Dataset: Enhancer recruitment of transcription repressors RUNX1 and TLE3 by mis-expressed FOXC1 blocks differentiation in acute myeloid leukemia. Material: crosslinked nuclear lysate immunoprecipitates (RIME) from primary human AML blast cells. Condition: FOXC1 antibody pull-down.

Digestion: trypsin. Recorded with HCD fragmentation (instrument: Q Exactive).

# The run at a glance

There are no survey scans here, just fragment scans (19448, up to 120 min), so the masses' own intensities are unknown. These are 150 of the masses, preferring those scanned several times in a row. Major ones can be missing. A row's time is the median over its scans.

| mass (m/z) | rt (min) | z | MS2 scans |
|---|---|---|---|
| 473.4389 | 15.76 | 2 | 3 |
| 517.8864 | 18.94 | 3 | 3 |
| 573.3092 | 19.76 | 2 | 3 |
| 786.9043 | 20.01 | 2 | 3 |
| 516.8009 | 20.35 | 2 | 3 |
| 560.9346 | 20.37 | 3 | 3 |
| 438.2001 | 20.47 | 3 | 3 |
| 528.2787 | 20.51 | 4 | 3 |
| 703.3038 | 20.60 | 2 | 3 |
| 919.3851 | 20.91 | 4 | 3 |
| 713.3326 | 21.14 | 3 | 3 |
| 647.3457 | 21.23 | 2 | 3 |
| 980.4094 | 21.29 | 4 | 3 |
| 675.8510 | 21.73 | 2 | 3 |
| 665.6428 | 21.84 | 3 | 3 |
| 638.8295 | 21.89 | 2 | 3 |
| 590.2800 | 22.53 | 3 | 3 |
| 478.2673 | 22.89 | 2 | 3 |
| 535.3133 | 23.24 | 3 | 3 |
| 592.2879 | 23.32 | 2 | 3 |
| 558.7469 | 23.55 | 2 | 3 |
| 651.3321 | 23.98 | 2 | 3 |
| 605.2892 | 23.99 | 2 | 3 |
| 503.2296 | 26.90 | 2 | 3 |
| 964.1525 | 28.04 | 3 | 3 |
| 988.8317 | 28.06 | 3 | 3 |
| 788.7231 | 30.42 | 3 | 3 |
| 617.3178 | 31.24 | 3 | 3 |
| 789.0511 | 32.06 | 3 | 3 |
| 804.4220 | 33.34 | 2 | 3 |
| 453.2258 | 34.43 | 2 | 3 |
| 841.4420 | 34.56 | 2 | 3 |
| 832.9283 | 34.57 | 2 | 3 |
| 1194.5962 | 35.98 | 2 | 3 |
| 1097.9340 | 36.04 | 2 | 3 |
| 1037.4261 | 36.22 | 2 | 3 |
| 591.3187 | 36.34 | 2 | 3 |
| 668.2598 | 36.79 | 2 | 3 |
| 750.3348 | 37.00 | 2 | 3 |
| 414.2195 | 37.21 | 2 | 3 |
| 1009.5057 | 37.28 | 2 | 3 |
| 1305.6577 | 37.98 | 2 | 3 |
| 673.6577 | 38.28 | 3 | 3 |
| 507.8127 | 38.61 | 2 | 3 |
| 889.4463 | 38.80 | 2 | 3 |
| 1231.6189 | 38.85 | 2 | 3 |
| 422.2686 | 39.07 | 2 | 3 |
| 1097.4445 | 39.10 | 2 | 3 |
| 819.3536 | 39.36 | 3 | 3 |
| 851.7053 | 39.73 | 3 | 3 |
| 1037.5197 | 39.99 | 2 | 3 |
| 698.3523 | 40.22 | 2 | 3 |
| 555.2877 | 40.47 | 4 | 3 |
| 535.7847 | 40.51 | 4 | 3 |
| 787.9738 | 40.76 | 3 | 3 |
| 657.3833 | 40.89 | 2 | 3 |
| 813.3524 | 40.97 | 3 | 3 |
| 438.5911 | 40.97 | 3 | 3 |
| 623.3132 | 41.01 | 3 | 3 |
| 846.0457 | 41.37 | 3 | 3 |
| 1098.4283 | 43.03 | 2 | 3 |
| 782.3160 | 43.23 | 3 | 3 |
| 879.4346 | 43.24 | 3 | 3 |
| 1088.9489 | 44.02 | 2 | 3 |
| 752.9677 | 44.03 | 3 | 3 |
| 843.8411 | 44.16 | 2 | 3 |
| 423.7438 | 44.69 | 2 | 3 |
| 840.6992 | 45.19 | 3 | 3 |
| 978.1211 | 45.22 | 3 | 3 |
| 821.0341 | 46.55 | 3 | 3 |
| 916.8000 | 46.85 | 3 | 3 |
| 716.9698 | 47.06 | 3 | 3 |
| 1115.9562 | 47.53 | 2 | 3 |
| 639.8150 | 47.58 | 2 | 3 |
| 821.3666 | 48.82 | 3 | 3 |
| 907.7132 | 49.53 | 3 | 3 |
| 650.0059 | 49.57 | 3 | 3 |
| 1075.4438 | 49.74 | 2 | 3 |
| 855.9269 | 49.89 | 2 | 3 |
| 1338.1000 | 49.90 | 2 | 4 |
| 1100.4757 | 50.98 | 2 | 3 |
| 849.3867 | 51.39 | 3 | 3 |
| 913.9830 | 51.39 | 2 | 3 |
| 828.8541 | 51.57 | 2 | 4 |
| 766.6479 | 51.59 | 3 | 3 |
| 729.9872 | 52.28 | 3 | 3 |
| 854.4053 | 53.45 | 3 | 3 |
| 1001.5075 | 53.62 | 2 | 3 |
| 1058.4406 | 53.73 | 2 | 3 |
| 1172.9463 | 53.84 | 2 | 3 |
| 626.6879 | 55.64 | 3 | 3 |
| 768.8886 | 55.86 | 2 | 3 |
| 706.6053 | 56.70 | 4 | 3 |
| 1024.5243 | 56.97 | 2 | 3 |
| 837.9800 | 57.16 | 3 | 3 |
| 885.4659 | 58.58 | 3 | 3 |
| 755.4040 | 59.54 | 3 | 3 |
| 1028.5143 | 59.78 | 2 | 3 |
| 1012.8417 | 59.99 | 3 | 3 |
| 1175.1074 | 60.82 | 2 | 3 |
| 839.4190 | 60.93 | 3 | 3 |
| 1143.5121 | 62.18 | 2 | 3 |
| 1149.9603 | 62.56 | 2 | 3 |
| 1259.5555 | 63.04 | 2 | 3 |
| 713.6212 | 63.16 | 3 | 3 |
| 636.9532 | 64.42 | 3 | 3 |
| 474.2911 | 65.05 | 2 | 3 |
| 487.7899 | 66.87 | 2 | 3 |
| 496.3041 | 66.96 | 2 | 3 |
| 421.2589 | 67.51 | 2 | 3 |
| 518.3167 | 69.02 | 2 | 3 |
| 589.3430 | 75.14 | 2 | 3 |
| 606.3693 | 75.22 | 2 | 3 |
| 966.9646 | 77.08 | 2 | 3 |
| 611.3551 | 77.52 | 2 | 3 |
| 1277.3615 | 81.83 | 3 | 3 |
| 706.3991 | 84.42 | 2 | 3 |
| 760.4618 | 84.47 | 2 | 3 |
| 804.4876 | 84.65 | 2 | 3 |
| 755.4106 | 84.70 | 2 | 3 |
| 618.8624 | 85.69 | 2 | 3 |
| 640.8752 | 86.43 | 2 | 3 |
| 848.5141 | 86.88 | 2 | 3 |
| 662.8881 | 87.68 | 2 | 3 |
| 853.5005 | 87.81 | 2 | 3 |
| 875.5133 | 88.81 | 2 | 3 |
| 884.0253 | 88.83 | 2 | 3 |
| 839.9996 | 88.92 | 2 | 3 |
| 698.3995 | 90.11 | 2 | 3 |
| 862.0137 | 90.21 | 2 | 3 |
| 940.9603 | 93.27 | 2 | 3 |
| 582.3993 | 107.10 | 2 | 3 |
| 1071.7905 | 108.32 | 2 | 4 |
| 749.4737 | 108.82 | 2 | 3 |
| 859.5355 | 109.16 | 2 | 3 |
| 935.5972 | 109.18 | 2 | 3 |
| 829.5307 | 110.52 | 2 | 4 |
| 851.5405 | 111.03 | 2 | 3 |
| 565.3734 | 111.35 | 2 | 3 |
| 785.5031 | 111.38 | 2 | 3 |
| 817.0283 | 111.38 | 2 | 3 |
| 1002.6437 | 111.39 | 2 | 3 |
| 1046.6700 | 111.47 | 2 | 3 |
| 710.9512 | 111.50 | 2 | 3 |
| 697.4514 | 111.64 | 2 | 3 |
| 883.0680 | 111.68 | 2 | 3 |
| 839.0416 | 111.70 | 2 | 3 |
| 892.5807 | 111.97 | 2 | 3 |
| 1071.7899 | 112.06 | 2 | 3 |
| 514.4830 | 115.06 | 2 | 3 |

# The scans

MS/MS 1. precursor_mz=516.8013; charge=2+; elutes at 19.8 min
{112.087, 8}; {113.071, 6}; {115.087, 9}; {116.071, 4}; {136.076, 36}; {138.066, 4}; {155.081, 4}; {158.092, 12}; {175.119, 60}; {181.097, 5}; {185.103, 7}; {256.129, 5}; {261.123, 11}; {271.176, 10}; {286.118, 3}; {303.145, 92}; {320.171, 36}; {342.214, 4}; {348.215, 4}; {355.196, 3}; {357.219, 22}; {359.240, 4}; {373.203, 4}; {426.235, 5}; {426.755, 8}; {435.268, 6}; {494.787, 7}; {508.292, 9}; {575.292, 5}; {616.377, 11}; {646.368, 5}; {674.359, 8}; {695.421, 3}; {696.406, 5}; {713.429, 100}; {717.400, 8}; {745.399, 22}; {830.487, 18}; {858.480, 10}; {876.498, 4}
Assignments:
112.087	imm. R-NH3
136.076	imm. Y
155.081	int. PG
158.092	y1-NH3
175.119	y1
256.129	int. PGT
271.176	y2-NH3
303.145	b2-NH3
320.171	b2
342.214	y3-NH3
348.215	y7-H2O 2+
355.196	int. PGTV
357.219	y7 2+
359.240	y3
373.203	b7 2+
426.235	int. PGTVA
426.755	y8-NH3 2+
435.268	y8 2+
508.292	precursor-NH3 2+
575.292	b5
616.377	y6
646.368	a6
674.359	b6
695.421	y7-H2O
696.406	y7-NH3
713.429	y7
717.400	a7
745.399	b7
830.487	a8
858.480	b8
Sequence: YRPGTVALR - firm

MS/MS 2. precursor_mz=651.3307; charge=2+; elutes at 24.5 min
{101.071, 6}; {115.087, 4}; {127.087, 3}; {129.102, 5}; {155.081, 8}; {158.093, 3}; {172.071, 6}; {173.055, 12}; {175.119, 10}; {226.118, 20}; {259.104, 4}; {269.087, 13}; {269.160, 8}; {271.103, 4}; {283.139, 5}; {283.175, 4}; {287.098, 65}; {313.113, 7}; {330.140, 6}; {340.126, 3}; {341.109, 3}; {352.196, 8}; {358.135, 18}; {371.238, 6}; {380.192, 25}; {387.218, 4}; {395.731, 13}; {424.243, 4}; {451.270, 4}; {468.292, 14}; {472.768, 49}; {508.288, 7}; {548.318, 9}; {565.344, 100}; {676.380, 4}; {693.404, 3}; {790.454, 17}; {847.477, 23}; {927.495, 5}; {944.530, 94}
Assignments:
101.071	imm. Q
127.087	int. PG-CO
155.081	int. PG
158.093	y1-NH3
172.071	int. GN
173.055	b2
175.119	y1
226.118	int. PQ
259.104	a3
269.087	b3-H2O
283.139	int. NAP
287.098	b3
330.140	a4
340.126	b4-H2O
341.109	b4-NH3
358.135	b4
371.238	y3
380.192	int. PGPQ
387.218	y7-NH3 2+
395.731	y7 2+
424.243	y8 2+
451.270	y4-NH3
468.292	y4
472.768	y9 2+
508.288	y10 2+
548.318	y5-NH3
565.344	y5
676.380	y6-NH3
693.404	y6
790.454	y7
847.477	y8
927.495	y9-NH3
944.530	y9
Sequence: DGNAPGPQPPPVR - firm

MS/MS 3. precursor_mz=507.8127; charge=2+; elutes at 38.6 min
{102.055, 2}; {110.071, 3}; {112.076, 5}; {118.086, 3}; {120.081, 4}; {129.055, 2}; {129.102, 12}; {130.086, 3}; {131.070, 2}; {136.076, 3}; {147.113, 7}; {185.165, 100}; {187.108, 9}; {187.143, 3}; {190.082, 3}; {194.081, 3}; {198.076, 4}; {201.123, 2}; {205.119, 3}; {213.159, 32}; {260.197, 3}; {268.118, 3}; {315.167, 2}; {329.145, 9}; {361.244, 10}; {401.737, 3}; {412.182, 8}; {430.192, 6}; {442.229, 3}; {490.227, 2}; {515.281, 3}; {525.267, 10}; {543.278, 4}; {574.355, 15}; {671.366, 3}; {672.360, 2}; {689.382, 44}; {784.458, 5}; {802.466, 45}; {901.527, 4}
Assignments:
102.055	imm. E
129.102	y1-H2O
130.086	y1-NH3
147.113	y1
185.165	a2
213.159	b2
260.197	y2
315.167	int. GKE
401.737	y7 2+
430.192	int. DGKE
574.355	y5
671.366	y6-H2O
672.360	y6-NH3
689.382	y6
784.458	y7-H2O
802.466	y7
Sequence: VLLDGKEIK - firm

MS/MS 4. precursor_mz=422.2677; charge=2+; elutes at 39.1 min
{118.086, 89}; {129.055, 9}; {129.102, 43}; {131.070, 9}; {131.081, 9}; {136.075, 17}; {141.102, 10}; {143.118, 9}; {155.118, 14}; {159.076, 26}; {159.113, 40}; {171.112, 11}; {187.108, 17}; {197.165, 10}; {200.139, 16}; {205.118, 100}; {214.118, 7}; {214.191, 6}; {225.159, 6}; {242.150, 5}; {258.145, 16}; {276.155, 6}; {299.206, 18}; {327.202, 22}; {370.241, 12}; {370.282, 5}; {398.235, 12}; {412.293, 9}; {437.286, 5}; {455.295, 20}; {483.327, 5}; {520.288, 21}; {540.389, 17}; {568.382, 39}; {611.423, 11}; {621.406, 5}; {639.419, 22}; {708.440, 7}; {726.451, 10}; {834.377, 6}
Assignments:
129.102	y1-H2O
143.118	a2
171.112	b2
200.139	a3
258.145	y2-H2O
276.155	y2
299.206	a4
327.202	b4
540.389	a6
568.382	b6
Sequence: LGGVIKEK - fair

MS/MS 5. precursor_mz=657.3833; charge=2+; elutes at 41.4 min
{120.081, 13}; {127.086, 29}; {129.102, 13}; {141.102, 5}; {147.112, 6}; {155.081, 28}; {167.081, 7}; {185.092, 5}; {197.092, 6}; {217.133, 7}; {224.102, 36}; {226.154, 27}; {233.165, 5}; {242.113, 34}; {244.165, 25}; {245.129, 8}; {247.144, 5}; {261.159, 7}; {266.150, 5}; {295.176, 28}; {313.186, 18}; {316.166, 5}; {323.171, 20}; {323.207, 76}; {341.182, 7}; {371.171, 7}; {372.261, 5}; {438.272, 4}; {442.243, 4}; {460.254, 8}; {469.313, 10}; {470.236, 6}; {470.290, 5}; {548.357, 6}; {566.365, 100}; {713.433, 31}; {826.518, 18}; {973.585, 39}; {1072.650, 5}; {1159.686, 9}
Assignments:
120.081	imm. F
127.086	a2
129.102	y1-H2O
147.112	y1
155.081	b2
167.081	int. PS-H2O
185.092	int. PS
217.133	int. FP-CO
224.102	b3-H2O
226.154	y2-H2O
233.165	int. FL-CO
242.113	b3
244.165	y2
245.129	int. FP
247.144	int. VF
261.159	int. FL
313.186	a4
323.171	b4-H2O
323.207	int. PPK
341.182	b4
372.261	y3
469.313	y4
470.236	b5-H2O
566.365	y5
713.433	y6
826.518	y7
973.585	y8
1072.650	y9
1159.686	y10
Sequence: GPSVFLFPPKPK - fair / GPSVFIFPPKPK - speculative
I/L variants: identical fragment masses.

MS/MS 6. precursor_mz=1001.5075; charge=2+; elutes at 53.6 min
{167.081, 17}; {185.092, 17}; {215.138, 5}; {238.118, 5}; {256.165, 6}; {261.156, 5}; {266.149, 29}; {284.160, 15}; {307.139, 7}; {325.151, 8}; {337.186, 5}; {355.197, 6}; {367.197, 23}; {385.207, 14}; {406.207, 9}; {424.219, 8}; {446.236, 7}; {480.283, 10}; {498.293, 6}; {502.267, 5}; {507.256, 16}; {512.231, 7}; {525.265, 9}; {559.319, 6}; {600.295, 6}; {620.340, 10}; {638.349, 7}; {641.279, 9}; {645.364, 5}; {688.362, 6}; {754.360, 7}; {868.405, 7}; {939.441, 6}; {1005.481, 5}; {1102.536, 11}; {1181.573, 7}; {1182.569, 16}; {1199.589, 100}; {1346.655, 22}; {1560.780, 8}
Assignments:
185.092	int. AP(ox)
215.138	int. TL
238.118	b3-H2O
261.156	y2
325.151	b4-H2O
424.219	b5-H2O
525.265	b6-H2O
600.295	y11 2+
638.349	b7-H2O
1005.481	y9
1102.536	y10
1181.573	y11-H2O
1182.569	y11-NH3
1199.589	y11
1346.655	y12
1560.780	y14
Sequence: AAP(ox)SVTLFPPSSEELQANK - speculative

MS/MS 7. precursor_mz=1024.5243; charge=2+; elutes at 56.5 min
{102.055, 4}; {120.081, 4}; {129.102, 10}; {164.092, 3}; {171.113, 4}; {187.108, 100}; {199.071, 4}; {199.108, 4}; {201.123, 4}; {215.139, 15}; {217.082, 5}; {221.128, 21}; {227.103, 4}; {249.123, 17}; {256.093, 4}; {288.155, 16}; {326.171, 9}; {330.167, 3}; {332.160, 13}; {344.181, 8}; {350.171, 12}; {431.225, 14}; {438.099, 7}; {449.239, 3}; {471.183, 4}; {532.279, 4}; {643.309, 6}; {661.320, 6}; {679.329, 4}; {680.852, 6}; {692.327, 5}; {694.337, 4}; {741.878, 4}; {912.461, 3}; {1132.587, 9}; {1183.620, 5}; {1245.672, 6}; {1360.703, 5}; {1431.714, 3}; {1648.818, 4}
Assignments:
102.055	imm. E
120.081	imm. F
171.113	int. TP-CO
187.108	y2
199.071	int. SE-H2O
199.108	int. TP
201.123	int. TV
215.139	int. LT
217.082	int. SE
221.128	a2
227.103	int. PE
249.123	b2
288.155	y3
326.171	int. PEV
330.167	int. VTE
332.160	b3-H2O
344.181	int. ELT
350.171	b3
431.225	b4-H2O
449.239	b4
532.279	b5-H2O
661.320	b6-H2O
679.329	b6
680.852	b12 2+
1132.587	b10
1245.672	b11
1360.703	b12
Sequence: TFTVTEKPEVIDASELTPA - firm

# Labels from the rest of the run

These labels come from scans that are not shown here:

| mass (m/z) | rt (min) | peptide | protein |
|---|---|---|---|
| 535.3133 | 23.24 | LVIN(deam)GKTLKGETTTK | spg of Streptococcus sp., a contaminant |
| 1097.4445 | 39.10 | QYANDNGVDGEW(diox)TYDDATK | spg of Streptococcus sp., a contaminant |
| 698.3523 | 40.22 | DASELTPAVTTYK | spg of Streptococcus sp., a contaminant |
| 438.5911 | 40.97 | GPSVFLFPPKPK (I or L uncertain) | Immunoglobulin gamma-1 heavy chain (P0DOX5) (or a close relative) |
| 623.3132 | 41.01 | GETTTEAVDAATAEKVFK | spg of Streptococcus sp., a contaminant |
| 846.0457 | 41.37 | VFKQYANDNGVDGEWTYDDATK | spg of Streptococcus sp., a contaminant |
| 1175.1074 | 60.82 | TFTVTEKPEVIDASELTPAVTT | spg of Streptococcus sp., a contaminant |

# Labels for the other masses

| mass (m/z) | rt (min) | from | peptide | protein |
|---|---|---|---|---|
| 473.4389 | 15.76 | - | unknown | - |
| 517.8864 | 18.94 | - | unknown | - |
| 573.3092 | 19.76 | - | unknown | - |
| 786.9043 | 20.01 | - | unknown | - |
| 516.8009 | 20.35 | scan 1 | YRPGTVALR | H3-3A (or a close relative) |
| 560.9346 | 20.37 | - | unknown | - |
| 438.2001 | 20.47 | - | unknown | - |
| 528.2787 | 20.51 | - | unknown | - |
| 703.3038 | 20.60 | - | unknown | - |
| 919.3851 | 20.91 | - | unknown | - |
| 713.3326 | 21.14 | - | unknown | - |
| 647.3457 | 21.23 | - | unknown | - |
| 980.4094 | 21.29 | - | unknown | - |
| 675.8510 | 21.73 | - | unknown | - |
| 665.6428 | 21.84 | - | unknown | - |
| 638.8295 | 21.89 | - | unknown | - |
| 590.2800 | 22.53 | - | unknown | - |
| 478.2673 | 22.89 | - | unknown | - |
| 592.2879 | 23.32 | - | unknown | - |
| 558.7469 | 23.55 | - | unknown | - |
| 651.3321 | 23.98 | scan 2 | DGNAPGPQPPPVR | FOXC1 |
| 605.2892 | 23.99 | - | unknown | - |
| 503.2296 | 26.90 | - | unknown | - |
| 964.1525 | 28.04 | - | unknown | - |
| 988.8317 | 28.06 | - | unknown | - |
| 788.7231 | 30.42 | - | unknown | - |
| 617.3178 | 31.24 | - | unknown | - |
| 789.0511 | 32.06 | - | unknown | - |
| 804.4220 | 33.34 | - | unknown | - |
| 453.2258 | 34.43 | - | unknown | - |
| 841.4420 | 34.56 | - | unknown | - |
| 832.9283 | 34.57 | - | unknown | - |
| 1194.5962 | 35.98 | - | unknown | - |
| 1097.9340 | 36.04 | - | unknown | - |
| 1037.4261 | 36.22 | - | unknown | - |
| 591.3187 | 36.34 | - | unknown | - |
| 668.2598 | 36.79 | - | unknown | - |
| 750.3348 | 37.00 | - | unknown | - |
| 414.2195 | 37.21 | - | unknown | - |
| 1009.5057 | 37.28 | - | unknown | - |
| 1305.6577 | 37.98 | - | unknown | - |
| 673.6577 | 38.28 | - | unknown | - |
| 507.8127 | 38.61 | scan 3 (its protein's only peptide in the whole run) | VLLDGKEIK | ABCB1 (rests on one peptide) |
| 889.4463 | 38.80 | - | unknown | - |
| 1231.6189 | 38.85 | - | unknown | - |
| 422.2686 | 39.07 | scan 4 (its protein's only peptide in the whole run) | LGGVIKEK (uncertain) | NOP58, if the peptide is right (rests on one peptide) |
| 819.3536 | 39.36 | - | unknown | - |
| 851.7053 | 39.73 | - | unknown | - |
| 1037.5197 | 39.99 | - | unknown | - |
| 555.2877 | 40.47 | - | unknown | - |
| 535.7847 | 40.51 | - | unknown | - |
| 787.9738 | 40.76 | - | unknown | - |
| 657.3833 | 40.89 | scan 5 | GPSVFLFPPKPK (I or L uncertain) | Immunoglobulin gamma-1 heavy chain (P0DOX5) (or a close relative) |
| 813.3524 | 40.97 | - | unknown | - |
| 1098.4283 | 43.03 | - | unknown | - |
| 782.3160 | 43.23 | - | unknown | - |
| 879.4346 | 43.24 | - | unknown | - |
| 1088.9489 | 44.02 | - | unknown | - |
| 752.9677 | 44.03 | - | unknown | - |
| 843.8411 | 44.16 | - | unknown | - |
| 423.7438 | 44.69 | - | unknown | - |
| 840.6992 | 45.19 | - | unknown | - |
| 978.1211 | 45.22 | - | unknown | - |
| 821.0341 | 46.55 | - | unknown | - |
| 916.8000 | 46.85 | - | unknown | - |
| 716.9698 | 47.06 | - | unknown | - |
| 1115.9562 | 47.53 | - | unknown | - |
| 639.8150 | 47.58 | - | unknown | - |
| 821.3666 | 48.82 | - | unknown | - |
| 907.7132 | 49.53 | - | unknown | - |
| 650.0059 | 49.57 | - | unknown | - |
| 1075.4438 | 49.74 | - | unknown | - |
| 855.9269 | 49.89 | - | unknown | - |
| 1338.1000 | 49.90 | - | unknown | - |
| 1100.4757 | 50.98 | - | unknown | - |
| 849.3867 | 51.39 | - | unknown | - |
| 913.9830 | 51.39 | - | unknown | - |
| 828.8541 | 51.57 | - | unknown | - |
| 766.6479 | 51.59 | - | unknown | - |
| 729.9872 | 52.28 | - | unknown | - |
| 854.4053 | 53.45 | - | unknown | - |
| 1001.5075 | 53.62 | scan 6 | AAP(ox)SVTLFPPSSEELQANK (only a guess) | IGLC2 (or a close relative), if the peptide is right |
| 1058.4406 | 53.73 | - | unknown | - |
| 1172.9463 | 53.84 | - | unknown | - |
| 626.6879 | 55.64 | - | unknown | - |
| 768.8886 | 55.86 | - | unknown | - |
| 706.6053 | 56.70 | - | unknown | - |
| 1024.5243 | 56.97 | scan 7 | TFTVTEKPEVIDASELTPA | spg of Streptococcus sp., a contaminant |
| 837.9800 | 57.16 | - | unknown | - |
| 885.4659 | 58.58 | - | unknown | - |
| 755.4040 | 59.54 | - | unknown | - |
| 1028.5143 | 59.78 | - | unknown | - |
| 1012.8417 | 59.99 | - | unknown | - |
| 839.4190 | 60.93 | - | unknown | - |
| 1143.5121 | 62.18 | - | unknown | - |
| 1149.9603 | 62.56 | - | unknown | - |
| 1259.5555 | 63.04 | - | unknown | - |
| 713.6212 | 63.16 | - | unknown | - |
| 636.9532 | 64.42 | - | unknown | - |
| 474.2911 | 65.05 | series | probably a PEG-type polymer or detergent, in a series with steps of C2H4O | - |
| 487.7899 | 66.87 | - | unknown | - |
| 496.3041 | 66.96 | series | probably a PEG-type polymer or detergent, in a series with steps of C2H4O | - |
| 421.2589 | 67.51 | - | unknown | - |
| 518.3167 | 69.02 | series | probably a PEG-type polymer or detergent, in a series with steps of C2H4O | - |
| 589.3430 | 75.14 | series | probably a PEG-type polymer or detergent, in a series with steps of C2H4O | - |
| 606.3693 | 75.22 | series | probably a PEG-type polymer or detergent, in a series with steps of C2H4O | - |
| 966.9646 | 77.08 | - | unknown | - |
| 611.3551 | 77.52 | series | probably a PEG-type polymer or detergent, in a series with steps of C2H4O | - |
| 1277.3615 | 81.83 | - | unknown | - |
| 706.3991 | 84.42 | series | probably a PEG-type polymer or detergent, in a series with steps of C2H4O | - |
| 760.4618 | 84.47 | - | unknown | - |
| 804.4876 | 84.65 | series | probably a PEG-type polymer or detergent, in a series with steps of C2H4O | - |
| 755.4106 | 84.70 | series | probably a PEG-type polymer or detergent, in a series with steps of C2H4O | - |
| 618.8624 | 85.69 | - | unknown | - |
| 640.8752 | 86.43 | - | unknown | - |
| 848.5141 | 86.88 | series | probably a PEG-type polymer or detergent, in a series with steps of C2H4O | - |
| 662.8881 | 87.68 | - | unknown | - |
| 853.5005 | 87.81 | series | probably a PEG-type polymer or detergent, in a series with steps of C2H4O | - |
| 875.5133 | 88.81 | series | probably a PEG-type polymer or detergent, in a series with steps of C2H4O | - |
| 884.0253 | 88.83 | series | probably a PEG-type polymer or detergent, in a series with steps of C2H4O | - |
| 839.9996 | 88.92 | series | probably a PEG-type polymer or detergent, in a series with steps of C2H4O | - |
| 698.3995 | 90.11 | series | probably a PEG-type polymer or detergent, in a series with steps of C2H4O | - |
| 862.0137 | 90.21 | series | probably a PEG-type polymer or detergent, in a series with steps of C2H4O | - |
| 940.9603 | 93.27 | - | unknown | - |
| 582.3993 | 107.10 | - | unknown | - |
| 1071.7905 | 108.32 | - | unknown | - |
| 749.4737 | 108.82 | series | probably a PEG-type polymer or detergent, in a series with steps of C2H4O | - |
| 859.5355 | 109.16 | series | probably a PEG-type polymer or detergent, in a series with steps of C2H4O | - |
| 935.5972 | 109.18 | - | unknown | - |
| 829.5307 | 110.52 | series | probably a PEG-type polymer or detergent, in a series with steps of C2H4O | - |
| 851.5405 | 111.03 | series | probably a PEG-type polymer or detergent, in a series with steps of C2H4O | - |
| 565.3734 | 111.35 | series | probably a PEG-type polymer or detergent, in a series with steps of C2H4O | - |
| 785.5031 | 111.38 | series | probably a PEG-type polymer or detergent, in a series with steps of C2H4O | - |
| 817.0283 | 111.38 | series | probably a PEG-type polymer or detergent, in a series with steps of C2H4O | - |
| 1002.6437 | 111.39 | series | probably a PEG-type polymer or detergent, in a series with steps of C2H4O | - |
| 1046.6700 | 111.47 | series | probably a PEG-type polymer or detergent, in a series with steps of C2H4O | - |
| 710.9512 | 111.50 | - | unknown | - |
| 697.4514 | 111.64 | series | probably a PEG-type polymer or detergent, in a series with steps of C2H4O | - |
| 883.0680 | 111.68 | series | probably a PEG-type polymer or detergent, in a series with steps of C2H4O | - |
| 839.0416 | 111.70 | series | probably a PEG-type polymer or detergent, in a series with steps of C2H4O | - |
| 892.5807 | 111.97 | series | probably a PEG-type polymer or detergent, in a series with steps of C2H4O | - |
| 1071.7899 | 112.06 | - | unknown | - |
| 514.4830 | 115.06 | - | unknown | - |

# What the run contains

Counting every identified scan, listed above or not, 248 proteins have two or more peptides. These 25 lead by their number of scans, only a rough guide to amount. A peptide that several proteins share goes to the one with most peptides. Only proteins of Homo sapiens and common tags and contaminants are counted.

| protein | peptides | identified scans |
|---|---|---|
| Immunoglobulin G-binding protein G (spg, P06654, Streptococcus sp.), a common contaminant | 84 | 452 |
| Forkhead box protein C1 (FOXC1, Q12948) | 51 | 86 |
| Vimentin (VIM, P08670) | 45 | 54 |
| Albumin (ALB, P02769, Bos taurus), a common contaminant | 30 | 49 |
| Keratin, type II cytoskeletal 1 (KRT1, P04264), a common contaminant | 27 | 38 |
| Nuclear mitotic apparatus protein 1 (NUMA1, Q14980) | 26 | 28 |
| Keratin, type I cytoskeletal 10 (KRT10, P13645), a common contaminant | 20 | 28 |
| Alpha-2-macroglobulin (A2M, Q7SIH1, Bos taurus), a common contaminant | 23 | 27 |
| Keratin, type I cytoskeletal 9 (KRT9, P35527), a common contaminant | 19 | 25 |
| Immunoglobulin gamma-1 heavy chain (P0DOX5) | 10 | 24 |
| Heat shock cognate 71 kDa protein (HSPA8, P11142) | 17 | 22 |
| Histone H4 (H4C1, P62805) | 14 | 22 |
| Complement C3 (C3, Q2UVX4, Bos taurus), a common contaminant | 19 | 20 |
| Fibrinogen alpha chain (FGA, P02671) | 14 | 18 |
| Myeloperoxidase (MPO, P05164) | 17 | 17 |
| Keratin, type II cytoskeletal 2 epidermal (KRT2, P35908), a common contaminant | 15 | 17 |
| FK506-binding protein 15 (FKBP15, Q5T1M5) | 13 | 17 |
| Transcription intermediary factor 1-beta (TRIM28, Q13263) | 13 | 16 |
| Actin, cytoplasmic 2 (ACTG1, P63261) (or a close relative) | 12 | 16 |
| E3 ubiquitin-protein ligase Itchy homolog (ITCH, Q96J02) | 12 | 15 |
| Trypsin (P00761, Sus scrofa), a common contaminant | 7 | 15 |
| Heterogeneous nuclear ribonucleoproteins A2/B1 (HNRNPA2B1, P22626) | 12 | 14 |
| Filamin-A (FLNA, P21333) | 13 | 13 |
| Keratin, type I cytoskeletal 14 (KRT14, P02533), a common contaminant | 13 | 13 |
| Annexin A1 (ANXA1, P04083) | 13 | 13 |